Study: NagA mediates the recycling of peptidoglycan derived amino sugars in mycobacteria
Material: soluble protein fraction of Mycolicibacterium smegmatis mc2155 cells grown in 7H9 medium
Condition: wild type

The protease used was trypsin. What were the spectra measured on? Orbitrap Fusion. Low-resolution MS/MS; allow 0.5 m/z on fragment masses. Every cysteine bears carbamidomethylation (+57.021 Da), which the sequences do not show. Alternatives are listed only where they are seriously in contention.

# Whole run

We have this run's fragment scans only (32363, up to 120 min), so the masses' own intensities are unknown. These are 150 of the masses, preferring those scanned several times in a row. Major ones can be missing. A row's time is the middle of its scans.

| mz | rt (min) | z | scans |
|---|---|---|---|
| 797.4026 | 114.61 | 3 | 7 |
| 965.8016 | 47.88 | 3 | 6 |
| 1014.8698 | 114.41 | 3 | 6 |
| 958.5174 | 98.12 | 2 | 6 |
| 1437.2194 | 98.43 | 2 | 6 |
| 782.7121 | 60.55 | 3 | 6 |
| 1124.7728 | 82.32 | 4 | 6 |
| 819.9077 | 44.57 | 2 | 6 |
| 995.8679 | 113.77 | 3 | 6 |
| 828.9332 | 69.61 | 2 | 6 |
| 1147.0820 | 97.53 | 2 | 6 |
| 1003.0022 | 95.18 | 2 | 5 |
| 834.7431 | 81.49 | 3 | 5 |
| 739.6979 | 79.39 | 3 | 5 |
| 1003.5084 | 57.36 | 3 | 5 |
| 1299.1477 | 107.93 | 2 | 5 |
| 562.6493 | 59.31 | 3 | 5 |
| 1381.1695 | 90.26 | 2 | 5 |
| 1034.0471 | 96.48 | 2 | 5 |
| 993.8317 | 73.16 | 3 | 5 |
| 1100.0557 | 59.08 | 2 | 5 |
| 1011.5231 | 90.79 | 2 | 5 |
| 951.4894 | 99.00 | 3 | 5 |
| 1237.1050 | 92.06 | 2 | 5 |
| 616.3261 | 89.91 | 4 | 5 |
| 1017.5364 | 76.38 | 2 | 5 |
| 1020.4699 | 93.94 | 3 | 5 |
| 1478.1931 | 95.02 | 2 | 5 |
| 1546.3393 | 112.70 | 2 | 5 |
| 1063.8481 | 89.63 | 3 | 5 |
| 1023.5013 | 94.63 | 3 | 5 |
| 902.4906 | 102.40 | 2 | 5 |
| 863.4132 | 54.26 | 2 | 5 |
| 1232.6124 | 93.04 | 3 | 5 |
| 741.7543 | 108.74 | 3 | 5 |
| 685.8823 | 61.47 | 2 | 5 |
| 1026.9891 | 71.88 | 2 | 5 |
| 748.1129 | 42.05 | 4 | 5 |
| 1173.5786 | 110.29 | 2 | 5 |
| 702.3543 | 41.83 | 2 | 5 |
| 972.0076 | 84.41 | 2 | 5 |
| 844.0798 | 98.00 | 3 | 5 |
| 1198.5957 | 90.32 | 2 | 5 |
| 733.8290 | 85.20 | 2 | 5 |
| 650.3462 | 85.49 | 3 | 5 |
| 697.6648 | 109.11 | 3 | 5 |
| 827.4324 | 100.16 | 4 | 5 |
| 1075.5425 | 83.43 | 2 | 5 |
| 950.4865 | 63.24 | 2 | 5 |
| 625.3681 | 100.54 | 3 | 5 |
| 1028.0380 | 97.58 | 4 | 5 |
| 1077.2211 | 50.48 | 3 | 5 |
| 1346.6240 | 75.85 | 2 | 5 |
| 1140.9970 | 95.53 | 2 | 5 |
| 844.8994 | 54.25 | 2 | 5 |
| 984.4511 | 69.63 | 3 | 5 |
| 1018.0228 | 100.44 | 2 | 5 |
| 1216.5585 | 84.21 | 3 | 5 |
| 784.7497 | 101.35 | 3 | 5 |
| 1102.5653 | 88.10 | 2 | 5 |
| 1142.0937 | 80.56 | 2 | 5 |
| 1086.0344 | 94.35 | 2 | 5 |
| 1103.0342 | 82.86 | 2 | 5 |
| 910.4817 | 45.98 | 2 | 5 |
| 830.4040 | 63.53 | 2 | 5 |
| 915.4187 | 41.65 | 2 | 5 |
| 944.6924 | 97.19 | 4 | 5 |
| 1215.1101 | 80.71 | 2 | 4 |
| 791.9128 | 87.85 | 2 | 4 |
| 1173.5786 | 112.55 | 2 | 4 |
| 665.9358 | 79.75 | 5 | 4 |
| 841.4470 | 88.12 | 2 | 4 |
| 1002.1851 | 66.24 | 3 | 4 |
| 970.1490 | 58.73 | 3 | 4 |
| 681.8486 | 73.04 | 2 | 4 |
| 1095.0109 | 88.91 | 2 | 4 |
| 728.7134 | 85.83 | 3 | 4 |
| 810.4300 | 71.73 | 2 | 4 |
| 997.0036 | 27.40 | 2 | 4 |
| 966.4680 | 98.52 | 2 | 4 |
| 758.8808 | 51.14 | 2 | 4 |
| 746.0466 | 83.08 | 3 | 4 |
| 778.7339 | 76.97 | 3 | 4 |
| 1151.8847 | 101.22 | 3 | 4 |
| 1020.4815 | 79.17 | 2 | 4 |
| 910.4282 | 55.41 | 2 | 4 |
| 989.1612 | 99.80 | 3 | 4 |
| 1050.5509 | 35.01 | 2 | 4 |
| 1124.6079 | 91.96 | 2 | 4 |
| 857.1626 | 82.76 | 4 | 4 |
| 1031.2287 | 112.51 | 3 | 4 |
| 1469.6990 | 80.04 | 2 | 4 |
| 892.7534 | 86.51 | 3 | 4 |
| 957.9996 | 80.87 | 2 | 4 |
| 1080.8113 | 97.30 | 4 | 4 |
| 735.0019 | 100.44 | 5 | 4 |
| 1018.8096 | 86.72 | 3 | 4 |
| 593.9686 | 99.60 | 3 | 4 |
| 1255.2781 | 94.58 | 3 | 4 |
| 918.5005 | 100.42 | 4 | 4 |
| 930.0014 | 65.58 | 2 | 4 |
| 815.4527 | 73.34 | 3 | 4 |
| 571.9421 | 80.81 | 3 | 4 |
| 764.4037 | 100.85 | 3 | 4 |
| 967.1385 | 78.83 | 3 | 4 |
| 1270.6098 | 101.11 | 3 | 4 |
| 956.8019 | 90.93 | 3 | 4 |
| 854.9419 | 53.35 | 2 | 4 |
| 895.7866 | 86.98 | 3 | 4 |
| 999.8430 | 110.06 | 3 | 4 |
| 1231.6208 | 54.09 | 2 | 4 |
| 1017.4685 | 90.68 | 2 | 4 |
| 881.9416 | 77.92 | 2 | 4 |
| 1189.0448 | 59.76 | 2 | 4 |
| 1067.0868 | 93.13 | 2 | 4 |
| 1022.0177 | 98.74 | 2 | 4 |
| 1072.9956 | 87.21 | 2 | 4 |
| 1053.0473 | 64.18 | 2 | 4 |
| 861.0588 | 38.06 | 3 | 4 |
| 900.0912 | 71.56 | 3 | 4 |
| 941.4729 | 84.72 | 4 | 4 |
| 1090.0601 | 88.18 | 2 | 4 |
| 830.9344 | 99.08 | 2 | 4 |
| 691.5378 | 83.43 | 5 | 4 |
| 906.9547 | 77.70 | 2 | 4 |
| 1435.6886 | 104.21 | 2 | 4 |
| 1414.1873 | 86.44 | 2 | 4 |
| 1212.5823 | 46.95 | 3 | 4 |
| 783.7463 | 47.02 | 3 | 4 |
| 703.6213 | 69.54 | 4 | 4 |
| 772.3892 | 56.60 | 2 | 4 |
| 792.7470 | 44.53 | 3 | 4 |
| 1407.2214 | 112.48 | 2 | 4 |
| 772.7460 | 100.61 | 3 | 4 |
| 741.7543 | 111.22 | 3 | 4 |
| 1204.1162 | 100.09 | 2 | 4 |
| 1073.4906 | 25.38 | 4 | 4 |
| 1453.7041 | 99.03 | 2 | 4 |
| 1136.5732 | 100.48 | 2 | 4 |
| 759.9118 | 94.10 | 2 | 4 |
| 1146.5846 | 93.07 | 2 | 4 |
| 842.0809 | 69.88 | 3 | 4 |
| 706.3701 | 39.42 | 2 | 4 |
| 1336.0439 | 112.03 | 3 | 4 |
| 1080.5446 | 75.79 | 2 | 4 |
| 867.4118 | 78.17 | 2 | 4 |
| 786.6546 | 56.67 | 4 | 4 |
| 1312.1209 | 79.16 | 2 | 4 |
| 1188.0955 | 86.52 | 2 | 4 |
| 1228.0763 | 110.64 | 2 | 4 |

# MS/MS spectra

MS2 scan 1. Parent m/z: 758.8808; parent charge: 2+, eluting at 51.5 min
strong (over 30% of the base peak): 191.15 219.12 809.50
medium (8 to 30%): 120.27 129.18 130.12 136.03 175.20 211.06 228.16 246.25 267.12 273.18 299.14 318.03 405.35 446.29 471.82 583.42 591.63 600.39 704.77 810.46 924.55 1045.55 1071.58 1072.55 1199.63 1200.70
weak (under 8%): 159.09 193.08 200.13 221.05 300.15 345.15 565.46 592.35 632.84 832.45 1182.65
Ions assigned:
ion	m/z
y1+ +R	175.20
y2+ +A	246.25
y3+ +V	345.15
y5+ +HT	583.42
y7+ +PE	809.50
y7++	405.35
y8+ +D	924.55
y10+ +QF	1199.63
y10++	600.39
b2+ +AF	219.12
y2-H2O+	228.16
y10-NH3+	1182.65
a2+	191.15
b4+ or y4+	446.29
y9+ or b9+	1071.58
imm(F)	120.27
y7+ 13C	810.46
y10+ 13C	1200.70
Match: AFVQFDPEHTVAR
Assignment confidence: 99%

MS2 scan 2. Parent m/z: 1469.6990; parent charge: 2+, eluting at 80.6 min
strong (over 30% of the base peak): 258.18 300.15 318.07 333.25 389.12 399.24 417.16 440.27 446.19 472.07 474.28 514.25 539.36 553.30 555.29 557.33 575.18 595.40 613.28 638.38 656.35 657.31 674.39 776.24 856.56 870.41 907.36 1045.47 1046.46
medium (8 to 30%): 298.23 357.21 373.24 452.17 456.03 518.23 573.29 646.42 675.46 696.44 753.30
Ions assigned:
ion	m/z
y3+ +SVK	333.25
y4+ +I	446.19
y7+ +NTD	776.24
y10+ +PGD	1045.47
b3+ +TTD	318.07
b4+ +V	417.16
b5+ +T	518.23
b6+ +G	575.18
b7+ +V	674.39
b3-H2O+	300.15
b4-H2O+	399.24
b7-H2O+	656.35
a4+	389.12
a7+	646.42
b7-H2O+ 13C	657.31
b7+ 13C	675.46
y10+ 13C	1046.46
Match: TTDVTGVVTLPEGTEM(+15.99)VM(+15.99)PGDNTDISVK
Assignment confidence: 90%

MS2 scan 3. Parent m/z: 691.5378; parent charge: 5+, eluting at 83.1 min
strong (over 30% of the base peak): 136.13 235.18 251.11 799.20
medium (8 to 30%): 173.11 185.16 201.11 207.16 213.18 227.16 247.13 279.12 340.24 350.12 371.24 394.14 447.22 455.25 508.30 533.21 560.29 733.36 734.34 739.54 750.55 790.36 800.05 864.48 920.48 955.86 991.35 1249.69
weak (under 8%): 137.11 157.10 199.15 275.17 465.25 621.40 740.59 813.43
Ions assigned:
ion	m/z
y3+ +HSK	371.24
y4+ +H	508.30
y5+ +I	621.40
y7+ +NE	864.48
y11+	1249.69
y14++ +PHI	799.20
y17++ +ALE	955.86
y18++ +A	991.35
b2+ +AE	201.11
b4+ +YT	465.25
y6-NH3+	733.36
b4-H2O+	447.22
b5-H2O+	560.29
a2+	173.11
y6+ or y13++	750.55
y16++ or b16-H2O++	920.48
imm(Y)	136.13
Match: AEYTLPELDYDYAALEPHISGQINEIHHSK
Assignment confidence: 90%

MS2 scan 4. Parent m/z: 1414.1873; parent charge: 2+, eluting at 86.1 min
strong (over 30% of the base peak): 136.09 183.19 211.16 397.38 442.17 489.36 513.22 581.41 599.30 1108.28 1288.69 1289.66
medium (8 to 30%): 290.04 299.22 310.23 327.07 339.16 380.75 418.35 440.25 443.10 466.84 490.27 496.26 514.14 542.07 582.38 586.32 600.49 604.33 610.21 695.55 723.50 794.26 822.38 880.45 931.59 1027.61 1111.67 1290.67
Ions assigned:
ion	m/z
y4+	418.35
y5+ +A	489.36
y6+ +D	604.33
y8+ +LY	880.45
y12+	1288.69
b2+ +YY	327.07
b3+ +D	442.17
b4+ +A	513.22
b5+ +P	610.21
b6+ +I	723.50
b7+ +V	822.38
b10+ +SSD	1111.67
y6-H2O+	586.32
a2+	299.22
b3+ 13C	443.10
y5+ 13C	490.27
b4+ 13C	514.14
y12+ 13C	1289.66
Match: YYDAPIVSSDIVTDPHSSLYDAGLTK
Assignment confidence: 99%

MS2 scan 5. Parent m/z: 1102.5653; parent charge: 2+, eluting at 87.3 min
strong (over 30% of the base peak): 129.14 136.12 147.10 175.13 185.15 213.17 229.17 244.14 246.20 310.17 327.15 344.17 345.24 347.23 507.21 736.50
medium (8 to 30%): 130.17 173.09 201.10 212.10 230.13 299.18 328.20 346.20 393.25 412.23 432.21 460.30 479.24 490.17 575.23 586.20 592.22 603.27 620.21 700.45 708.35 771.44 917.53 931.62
Ions assigned:
ion	m/z
y1+ +K	147.10
y2+ +V	246.20
y3+ +T	347.23
y4+ +L	460.30
y6+ +FT	708.35
y13++	736.50
b2+ +NN	229.17
b3+ +D	344.17
b4+ +Y	507.21
b5+ +L	620.21
y1-H2O+	129.14
b2-NH3+	212.10
b3-NH3+	327.15
b4-NH3+	490.17
b5-NH3+	603.27
a2+	201.10
a4+	479.24
a5+	592.22
imm(Y)	136.12
Match: NNDYLLGPTHEELFTLTVK
Assignment confidence: 99%

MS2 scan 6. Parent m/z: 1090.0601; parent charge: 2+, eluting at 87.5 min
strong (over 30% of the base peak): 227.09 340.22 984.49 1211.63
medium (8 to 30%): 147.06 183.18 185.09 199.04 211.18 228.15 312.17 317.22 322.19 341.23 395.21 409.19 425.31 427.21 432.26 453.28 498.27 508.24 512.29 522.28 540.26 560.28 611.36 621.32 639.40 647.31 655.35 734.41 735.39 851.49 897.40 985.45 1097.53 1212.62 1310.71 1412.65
Ions assigned:
ion	m/z
y1+ +K	147.06
y3+ +GI	317.22
y4+ +D	432.26
y6+ +GA	560.28
y7+ +S	647.31
y8+ +S	734.41
y9+ +Y	897.40
y10+ +S	984.49
y11+ +I	1097.53
y12+ +N	1211.63
y13+ +V	1310.71
b2+ +LP	211.18
b3+ +E	340.22
b4+ +L	453.28
b5+ +S	540.26
b6+ +V	639.40
b3-H2O+	322.19
b5-H2O+	522.28
b6-H2O+	621.32
b8-H2O+	851.49
a2+	183.18
a3+	312.17
a4+	425.31
a5+	512.29
a6+	611.36
y8+ 13C	735.39
y10+ 13C	985.45
y12+ 13C	1212.62
Match: LPELSVETVNISYSSGADGIK
Assignment confidence: 99%

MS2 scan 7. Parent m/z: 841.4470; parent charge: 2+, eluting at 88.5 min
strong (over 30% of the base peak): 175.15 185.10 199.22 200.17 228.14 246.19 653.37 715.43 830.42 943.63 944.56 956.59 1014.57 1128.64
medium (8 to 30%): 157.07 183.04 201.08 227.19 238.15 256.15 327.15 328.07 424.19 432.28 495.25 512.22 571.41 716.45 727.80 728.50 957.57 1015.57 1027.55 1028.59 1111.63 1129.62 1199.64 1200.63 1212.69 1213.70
Ions assigned:
ion	m/z
y1+ +R	175.15
y2+ +A	246.19
y4+ +AD	432.28
y7+ +GLI	715.43
y8+ +D	830.42
y9+ +I	943.63
y10+ +A	1014.57
y11+ +N	1128.64
y12+ +A	1199.64
y15++ +PSA	727.80
b2+ +IN	228.14
y1-H2O+	157.07
y11-NH3+	1111.63
y7+ 13C	716.45
y9+ 13C	944.56
y10+ 13C	1015.57
y11+ 13C	1129.62
y12+ 13C	1200.63
Match: INPSAANAIDGLIADAR
Assignment confidence: 99%

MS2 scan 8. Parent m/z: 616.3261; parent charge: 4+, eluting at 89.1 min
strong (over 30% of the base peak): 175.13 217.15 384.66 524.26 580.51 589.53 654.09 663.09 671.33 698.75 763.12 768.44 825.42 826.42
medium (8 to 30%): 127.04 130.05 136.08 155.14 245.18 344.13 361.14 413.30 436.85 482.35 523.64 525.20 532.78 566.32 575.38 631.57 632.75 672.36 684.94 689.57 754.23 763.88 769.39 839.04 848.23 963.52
Ions assigned:
ion	m/z
y1+ +R	175.13
y3+ +AD	361.14
y4+ +Y	524.26
y5+ +F	671.33
y6+ +P	768.44
y6++	384.66
y7+ +G	825.42
y7++	413.30
b8+	963.52
b8++	482.35
b9++ +T	532.78
b10++ +L	589.53
b11++ +F	663.09
b12++ +A	698.75
b13++ +E	763.12
b15++ +IG	848.23
y3-NH3+	344.13
b10-H2O++	580.51
b11-H2O++	654.09
b12-H2O++	689.57
b15-H2O++	839.04
imm(Y)	136.08
y4+ 13C	525.20
y5+ 13C	672.36
y6+ 13C	769.39
Match: IRDKDVVHTLFAEIGPFYADR
Assignment confidence: 99%

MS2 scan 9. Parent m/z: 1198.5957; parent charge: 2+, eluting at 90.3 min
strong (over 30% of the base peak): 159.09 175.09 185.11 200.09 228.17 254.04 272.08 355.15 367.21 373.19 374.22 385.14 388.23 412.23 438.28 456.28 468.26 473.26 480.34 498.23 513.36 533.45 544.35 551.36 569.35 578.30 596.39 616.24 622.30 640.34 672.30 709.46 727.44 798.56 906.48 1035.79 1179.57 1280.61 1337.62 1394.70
Ions assigned:
ion	m/z
y1+ +R	175.09
y3+ +QA	374.22
y4+ +V	473.26
y5+ +A	544.35
y6+ +Q	672.30
y8+ +AY	906.48
y11+ +GSE	1179.57
y12+ +T	1280.61
y13+ +G	1337.62
y14+ +G	1394.70
b3+ +ASL	272.08
b4+ +T	373.19
y2-H2O+	228.17
b3-H2O+	254.04
b4-H2O+	355.15
b5-H2O+	456.28
b6-H2O+	569.35
b7-H2O+	640.34
b8-H2O+	727.44
Match: ASLTTLASAWGGTGSEAYQAVQAR
Assignment confidence: 99%

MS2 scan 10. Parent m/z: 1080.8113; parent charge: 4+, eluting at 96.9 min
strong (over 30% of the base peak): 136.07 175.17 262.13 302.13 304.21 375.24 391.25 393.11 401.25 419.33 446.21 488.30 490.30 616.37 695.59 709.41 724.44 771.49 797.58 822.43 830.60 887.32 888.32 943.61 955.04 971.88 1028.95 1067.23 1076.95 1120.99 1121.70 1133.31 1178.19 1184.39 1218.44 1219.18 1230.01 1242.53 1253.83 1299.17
Ions assigned:
ion	m/z
y2+ +DK	262.13
y3+ +I	375.24
y4+ +L	488.30
y14++	797.58
y20++	1133.31
y22++ +GI	1218.44
y33+++	1230.01
b4+	393.11
b8+	771.49
b14++	709.41
b18++	943.61
b20++ +GI	1028.95
b21+++ +N	724.44
b22++ +A	1120.99
b24++ +IE	1242.53
b25++ +L	1299.17
imm(Y)	136.07
Match: GTYAAVAHPAIVEHLQNLGINAIELMPVHHFANDSTLIDK
Assignment confidence: 90%

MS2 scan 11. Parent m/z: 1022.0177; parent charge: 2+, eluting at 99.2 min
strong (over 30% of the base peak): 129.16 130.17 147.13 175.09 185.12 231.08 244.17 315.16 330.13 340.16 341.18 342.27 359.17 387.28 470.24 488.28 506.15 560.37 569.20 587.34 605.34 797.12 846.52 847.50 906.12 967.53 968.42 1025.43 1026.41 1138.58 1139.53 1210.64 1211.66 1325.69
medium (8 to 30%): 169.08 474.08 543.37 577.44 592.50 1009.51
Ions assigned:
ion	m/z
y1+ +K	147.13
y2+ +P	244.17
y3+ +D	359.17
y5+ +AL	543.37
y12+	1210.64
y13+ +D	1325.69
b5+	506.15
b6+ +V	605.34
y1-H2O+	129.16
b5-H2O+	488.28
b6-H2O+	587.34
a6+	577.44
y12+ 13C	1211.66
Match: FGATEVLDPAVDDVAALDPK
Assignment confidence: 90%

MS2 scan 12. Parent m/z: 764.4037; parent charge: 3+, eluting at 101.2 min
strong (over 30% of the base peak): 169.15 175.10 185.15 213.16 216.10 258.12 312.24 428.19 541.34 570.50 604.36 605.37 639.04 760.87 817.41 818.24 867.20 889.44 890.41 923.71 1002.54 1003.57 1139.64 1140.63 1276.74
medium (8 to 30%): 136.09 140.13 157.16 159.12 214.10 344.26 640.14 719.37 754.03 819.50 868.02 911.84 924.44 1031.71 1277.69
Ions assigned:
ion	m/z
y1+ +R	175.10
y5+	604.36
y6+ +D	719.37
y7+ +V	818.24
y8+ +A	889.44
y9+ +L	1002.54
y10+ +H	1139.64
y10++	570.50
y11+ +H	1276.74
y11++	639.04
y13++ +MI	760.87
y14++ +L	817.41
y15++ +V	867.20
y16++ +L	923.71
y1-H2O+	157.16
y2-NH3+	344.26
b4-H2O+	428.19
imm(W)	159.12
y5+ 13C	605.37
y8+ 13C	890.41
y9+ 13C	1003.57
y10+ 13C	1140.63
y11+ 13C	1277.69
Match: ETSQLVLMIHHLAVDGVSWR
Assignment confidence: 99%

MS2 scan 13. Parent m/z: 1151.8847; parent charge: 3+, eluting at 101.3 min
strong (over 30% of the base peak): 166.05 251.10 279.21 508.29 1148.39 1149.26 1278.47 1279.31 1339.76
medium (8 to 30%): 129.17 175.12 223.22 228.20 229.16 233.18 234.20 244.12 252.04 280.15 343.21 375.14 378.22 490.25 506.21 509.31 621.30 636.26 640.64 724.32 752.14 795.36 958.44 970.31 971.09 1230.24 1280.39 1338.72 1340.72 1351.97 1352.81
Ions assigned:
ion	m/z
y1+ +R	175.12
y4+ +VYA	508.29
y7+ +ATD	795.36
y12+	1338.72
y18++	970.31
y22++	1148.39
y24++ +PY	1278.47
y25++ +F	1351.97
b2+ +MF	279.21
b3+ +V	378.22
b4+ +Q	506.21
b5+ +D	621.30
y2-H2O+	228.20
y4-H2O+	490.25
a2+	251.10
y6+ or a6+	724.32
y4+ 13C	509.31
Match: MFVQDMFPYPSGDGLHVGHPLGYIATDVYAR
Assignment confidence: 90%

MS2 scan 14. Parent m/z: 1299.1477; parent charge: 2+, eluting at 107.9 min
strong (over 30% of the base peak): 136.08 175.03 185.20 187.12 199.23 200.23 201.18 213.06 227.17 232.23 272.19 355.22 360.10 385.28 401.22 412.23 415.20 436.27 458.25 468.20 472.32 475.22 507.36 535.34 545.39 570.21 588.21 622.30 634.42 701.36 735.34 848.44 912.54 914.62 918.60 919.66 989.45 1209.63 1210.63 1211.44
Ions assigned:
ion	m/z
y1+ +R	175.03
y2+ +G	232.23
y4+ +GF	436.27
y5+ +V	535.34
y6+ +V	634.42
y9+ +GNI	918.60
y10+ +A	989.45
y12+ +GY	1209.63
b2+ +IL	227.17
b6+	701.36
b7+ +F	848.44
a2+	199.23
imm(Y)	136.08
y9+ 13C	919.66
y12+ 13C	1210.63
Match: ILDDDEFLEVQAGYAGNIVVGFGR
Assignment confidence: 90%

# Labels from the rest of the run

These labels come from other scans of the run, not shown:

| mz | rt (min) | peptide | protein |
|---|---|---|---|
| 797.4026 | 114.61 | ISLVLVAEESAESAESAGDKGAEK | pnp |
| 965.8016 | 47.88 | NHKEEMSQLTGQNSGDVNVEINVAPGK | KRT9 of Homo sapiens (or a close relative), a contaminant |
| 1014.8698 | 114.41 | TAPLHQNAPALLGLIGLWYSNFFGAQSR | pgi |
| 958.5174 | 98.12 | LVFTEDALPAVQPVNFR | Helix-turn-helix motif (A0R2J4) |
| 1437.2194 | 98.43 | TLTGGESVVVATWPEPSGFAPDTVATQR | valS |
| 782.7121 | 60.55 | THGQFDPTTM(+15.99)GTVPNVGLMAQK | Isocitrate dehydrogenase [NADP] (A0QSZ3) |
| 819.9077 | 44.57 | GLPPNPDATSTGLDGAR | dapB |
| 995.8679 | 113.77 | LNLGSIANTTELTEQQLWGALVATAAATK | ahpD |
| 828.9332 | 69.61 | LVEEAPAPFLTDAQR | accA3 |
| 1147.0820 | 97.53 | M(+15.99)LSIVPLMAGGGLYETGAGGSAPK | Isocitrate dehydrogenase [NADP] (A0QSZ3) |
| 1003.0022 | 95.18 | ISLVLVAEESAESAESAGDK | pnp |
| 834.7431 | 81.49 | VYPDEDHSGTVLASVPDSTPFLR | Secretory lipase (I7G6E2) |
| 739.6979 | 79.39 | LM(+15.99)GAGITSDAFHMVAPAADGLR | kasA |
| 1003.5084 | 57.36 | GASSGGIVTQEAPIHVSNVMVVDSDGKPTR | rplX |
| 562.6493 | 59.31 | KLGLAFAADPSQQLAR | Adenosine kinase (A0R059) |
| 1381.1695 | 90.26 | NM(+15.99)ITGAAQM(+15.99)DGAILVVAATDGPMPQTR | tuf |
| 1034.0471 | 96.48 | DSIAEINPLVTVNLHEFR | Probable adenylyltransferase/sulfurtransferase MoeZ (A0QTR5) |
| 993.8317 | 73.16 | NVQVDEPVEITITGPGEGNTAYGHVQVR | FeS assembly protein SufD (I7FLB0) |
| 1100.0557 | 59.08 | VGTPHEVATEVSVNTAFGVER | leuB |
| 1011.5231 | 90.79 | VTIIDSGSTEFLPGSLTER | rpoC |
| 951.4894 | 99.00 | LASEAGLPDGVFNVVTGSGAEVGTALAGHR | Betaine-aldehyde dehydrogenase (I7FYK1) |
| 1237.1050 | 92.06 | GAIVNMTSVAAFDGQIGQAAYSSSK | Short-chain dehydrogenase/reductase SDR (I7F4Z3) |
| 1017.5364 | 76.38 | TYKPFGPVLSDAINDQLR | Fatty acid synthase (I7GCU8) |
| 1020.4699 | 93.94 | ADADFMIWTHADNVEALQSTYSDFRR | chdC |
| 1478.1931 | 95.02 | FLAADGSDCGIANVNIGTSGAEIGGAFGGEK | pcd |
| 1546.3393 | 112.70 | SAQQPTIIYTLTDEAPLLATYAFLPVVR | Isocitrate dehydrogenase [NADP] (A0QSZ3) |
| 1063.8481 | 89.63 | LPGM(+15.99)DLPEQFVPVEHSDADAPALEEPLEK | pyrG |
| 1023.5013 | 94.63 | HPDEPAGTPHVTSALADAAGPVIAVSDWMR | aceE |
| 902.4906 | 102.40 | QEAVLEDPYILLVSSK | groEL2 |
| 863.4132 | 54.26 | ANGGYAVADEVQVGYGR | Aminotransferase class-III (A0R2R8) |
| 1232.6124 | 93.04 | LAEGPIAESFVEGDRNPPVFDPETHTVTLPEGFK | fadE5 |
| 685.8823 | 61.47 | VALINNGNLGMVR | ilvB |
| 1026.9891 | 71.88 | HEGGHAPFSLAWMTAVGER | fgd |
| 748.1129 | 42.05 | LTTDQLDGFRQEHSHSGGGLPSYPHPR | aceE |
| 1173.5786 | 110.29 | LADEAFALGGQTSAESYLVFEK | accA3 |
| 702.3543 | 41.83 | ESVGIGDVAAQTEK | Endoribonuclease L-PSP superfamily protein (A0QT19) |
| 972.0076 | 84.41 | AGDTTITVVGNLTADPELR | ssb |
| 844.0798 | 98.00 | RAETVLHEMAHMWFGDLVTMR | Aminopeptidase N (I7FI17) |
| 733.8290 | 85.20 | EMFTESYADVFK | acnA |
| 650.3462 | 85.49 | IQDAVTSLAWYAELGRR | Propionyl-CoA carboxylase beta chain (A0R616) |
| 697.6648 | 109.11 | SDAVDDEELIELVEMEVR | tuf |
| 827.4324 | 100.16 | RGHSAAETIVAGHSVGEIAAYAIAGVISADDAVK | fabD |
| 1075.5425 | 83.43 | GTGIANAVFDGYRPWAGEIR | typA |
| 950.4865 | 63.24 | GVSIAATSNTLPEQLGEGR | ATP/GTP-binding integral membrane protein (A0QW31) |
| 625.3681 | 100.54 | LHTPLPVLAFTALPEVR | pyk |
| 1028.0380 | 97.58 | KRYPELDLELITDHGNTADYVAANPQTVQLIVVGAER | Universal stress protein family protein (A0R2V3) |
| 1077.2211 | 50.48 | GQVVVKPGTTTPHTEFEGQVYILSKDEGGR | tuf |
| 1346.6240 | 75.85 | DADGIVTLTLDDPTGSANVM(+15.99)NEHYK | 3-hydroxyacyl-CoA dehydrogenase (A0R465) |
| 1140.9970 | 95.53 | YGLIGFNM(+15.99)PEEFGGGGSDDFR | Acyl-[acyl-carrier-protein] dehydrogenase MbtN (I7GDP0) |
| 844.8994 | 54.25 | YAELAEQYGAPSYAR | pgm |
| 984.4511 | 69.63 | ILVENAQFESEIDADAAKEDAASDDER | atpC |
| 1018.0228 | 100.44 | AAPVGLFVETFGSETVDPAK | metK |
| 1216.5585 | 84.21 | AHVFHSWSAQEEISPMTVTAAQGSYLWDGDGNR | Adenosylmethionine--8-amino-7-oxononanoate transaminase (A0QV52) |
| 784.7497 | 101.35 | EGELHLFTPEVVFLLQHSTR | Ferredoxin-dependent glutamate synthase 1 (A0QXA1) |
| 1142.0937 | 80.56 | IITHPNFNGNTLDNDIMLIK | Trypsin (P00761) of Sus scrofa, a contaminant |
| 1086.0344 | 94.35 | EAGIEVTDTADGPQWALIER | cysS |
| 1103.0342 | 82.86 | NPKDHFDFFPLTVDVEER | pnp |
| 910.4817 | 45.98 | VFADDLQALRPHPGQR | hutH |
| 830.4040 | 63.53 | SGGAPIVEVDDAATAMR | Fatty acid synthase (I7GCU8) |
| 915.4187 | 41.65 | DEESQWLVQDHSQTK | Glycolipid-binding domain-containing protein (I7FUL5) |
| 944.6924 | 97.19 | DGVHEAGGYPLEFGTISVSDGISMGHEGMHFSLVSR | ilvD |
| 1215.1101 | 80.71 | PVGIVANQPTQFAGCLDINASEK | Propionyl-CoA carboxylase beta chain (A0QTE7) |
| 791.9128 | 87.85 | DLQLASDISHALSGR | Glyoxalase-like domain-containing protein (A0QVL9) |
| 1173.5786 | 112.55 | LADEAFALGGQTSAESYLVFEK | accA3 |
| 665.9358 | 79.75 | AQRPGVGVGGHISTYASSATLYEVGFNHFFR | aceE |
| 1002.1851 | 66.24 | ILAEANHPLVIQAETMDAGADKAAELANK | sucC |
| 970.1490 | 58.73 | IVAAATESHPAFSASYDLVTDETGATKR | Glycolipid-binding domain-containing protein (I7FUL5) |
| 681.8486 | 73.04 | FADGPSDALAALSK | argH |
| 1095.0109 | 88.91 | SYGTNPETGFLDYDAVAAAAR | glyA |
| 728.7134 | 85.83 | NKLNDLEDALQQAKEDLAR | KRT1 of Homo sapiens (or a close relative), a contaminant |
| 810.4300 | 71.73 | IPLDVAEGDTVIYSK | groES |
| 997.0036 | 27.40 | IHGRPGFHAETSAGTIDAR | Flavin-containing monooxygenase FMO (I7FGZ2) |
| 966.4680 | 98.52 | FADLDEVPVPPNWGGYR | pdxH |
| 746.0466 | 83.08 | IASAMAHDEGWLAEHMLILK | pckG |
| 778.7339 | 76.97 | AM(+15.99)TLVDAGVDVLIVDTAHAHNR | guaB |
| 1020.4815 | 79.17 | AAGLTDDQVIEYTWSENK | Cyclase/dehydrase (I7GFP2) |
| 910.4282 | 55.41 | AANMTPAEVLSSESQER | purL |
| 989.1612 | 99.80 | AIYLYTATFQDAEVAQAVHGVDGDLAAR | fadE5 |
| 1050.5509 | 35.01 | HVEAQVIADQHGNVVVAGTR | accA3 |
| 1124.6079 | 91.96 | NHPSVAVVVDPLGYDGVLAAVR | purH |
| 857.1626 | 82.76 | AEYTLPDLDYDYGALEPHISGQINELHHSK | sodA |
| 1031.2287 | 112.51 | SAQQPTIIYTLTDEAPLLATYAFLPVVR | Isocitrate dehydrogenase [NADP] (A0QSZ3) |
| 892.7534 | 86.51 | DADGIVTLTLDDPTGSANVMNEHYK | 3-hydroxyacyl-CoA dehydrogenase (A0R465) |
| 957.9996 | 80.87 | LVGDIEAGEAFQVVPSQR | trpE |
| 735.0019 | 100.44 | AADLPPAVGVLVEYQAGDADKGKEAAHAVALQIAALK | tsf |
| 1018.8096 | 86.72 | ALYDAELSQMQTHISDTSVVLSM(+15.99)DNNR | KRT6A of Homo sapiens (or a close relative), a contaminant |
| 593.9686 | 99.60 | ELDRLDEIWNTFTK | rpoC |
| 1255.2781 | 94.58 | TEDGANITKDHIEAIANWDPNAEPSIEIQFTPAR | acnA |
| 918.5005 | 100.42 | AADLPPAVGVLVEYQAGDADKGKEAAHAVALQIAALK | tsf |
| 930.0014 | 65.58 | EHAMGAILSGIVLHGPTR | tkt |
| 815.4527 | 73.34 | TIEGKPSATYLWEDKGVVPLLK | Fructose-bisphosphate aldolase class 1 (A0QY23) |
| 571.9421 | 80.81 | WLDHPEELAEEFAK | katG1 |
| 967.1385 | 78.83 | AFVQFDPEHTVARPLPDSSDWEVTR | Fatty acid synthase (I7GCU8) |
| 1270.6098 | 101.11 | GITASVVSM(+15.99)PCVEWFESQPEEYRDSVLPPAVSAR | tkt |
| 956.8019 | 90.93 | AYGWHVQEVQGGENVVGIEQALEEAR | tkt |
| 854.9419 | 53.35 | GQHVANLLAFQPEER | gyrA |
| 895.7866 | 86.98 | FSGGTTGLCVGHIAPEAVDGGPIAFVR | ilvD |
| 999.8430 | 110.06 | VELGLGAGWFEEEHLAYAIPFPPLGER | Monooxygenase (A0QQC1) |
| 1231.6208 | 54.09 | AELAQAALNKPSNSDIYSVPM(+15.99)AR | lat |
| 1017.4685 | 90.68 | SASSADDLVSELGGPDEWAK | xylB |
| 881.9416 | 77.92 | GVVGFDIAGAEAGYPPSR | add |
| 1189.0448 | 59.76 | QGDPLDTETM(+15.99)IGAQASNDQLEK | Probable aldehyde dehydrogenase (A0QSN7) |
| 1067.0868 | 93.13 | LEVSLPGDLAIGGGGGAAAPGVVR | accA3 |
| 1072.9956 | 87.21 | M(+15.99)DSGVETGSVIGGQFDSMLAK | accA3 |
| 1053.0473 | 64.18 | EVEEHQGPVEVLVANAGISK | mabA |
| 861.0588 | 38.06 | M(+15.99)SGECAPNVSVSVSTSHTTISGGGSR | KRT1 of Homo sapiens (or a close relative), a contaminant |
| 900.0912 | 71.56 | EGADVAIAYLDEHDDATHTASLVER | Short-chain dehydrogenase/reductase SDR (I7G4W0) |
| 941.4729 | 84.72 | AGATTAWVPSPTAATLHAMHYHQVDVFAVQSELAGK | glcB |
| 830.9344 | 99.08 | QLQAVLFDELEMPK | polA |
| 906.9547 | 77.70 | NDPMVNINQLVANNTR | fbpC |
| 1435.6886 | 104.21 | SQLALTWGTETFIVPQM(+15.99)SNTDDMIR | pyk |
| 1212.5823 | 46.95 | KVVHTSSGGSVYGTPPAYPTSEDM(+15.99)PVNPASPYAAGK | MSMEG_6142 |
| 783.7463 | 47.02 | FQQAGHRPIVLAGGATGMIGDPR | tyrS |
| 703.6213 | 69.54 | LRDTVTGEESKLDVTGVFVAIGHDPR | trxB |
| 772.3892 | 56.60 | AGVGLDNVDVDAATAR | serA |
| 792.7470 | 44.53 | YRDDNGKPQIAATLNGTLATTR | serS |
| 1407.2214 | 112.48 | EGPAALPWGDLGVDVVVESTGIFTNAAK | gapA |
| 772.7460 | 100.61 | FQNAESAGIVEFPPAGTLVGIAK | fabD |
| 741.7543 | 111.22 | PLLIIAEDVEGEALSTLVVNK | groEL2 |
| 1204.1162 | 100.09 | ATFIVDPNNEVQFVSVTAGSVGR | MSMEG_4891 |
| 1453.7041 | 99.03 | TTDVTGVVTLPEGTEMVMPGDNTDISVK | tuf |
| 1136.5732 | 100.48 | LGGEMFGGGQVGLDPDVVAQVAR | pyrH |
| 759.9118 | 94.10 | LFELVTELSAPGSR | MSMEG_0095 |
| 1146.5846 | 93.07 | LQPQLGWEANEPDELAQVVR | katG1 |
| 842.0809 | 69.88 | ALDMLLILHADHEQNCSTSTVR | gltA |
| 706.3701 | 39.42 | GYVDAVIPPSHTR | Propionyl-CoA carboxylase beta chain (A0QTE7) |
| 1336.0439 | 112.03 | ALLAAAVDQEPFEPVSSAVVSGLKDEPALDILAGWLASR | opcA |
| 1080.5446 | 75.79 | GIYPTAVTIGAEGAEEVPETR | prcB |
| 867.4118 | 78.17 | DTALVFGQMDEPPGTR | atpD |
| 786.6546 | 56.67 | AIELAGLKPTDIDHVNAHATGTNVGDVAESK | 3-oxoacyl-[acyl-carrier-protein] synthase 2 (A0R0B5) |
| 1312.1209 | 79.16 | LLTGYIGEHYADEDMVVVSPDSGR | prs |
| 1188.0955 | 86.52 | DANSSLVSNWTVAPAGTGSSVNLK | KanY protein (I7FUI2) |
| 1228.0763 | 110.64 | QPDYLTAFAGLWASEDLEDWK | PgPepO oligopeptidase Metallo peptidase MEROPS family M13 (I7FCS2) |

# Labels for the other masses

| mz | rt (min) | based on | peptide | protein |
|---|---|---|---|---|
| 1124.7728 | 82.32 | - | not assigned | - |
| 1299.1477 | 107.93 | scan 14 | ILDDDEFLEVQAGYAGNIVVGFGR | Propionyl-CoA carboxylase beta chain (A0QTE7) |
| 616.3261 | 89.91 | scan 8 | IRDKDVVHTLFAEIGPFYADR | rplQ |
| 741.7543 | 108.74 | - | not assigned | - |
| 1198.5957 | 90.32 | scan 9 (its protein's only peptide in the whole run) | ASLTTLASAWGGTGSEAYQAVQAR | esxA (rests on one peptide) |
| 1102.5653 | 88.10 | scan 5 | NNDYLLGPTHEELFTLTVK | proS |
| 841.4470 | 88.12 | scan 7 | INPSAANAIDGLIADAR | Monooxygenase (A0R477) |
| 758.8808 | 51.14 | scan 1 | AFVQFDPEHTVAR | Fatty acid synthase (I7GCU8) |
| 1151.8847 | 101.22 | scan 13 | MFVQDMFPYPSGDGLHVGHPLGYIATDVYAR | leuS |
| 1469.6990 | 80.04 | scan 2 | TTDVTGVVTLPEGTEM(+15.99)VM(+15.99)PGDNTDISVK | tuf |
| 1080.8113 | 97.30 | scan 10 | GTYAAVAHPAIVEHLQNLGINAIELMPVHHFANDSTLIDK | glgX |
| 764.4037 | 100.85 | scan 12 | ETSQLVLMIHHLAVDGVSWR | mps2 |
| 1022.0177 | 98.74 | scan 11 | FGATEVLDPAVDDVAALDPK | Alcohol dehydrogenase GroES-like protein (I7GBQ6) |
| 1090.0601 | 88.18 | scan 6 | LPELSVETVNISYSSGADGIK | Glycolipid-binding domain-containing protein (I7FUL5) |
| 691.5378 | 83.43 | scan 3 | AEYTLPELDYDYAALEPHISGQINEIHHSK | Superoxide dismutase (A0R6Q7) |
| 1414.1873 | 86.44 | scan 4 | YYDAPIVSSDIVTDPHSSLYDAGLTK | gapA |
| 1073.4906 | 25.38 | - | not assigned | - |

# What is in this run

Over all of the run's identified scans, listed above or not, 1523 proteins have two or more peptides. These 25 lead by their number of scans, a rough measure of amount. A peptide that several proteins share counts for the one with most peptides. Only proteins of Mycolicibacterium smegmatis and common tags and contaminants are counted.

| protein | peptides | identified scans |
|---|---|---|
| Fatty acid synthase (MSMEI_4637, I7GCU8) | 180 | 446 |
| Elongation factor Tu (tuf, A0QS98) | 42 | 398 |
| Aconitate hydratase A (acnA, A0QX20) | 61 | 230 |
| Isocitrate dehydrogenase [NADP] (MSMEG_1654, A0QSZ3) | 53 | 218 |
| Biotin-dependent acyl-coenzyme A carboxylase alpha3 subunit (accA3, I7G6G9) | 39 | 208 |
| Polyribonucleotide nucleotidyltransferase (pnp, A0QVQ5) | 55 | 192 |
| Pyruvate dehydrogenase E1 component (aceE, A0R0B0) | 50 | 177 |
| DNA-directed RNA polymerase subunit beta' (rpoC, A0QS66) | 83 | 173 |
| Adenosylhomocysteinase (ahcY, A4ZHR8) | 41 | 163 |
| Chaperonin GroEL 2 (groEL2, A0QQU5) | 40 | 163 |
| Transketolase (tkt, A0QWY0) | 46 | 162 |
| 3-hydroxyacyl-CoA dehydrogenase (MSMEG_5720, A0R465) | 58 | 158 |
| Non-ribosomal peptide synthetase (mps1, Q3L892) | 96 | 152 |
| Ribonucleoside-diphosphate reductase subunit alpha 1 (nrdE1, P0CG99) | 46 | 146 |
| Pyruvate kinase (pyk, I7GAS3) | 38 | 143 |
| Broad-specificity linear acyl-CoA dehydrogenase FadE5 (fadE5, Q3L887) | 43 | 135 |
| Small ribosomal subunit protein bS1 (rpsA, A0QYY6) | 43 | 135 |
| Propionyl-CoA carboxylase beta chain (MSMEG_1813, A0QTE7) | 32 | 130 |
| Chaperone protein DnaK (dnaK, A0QQC8) | 49 | 129 |
| Ketol-acid reductoisomerase (NADP(+)) (ilvC, A0QUX8) | 31 | 129 |
| Linear gramicidin synthetase subunit D (mps2, Q3L891) | 76 | 128 |
| S-adenosylmethionine synthase (metK, A0QWT3) | 29 | 125 |
| DNA-directed RNA polymerase subunit beta (rpoB, P60281) | 67 | 124 |
| Aminopeptidase N (MSMEI_4573, I7FI17) | 45 | 123 |
| Elongation factor Ts (tsf, A0QVB9) | 35 | 121 |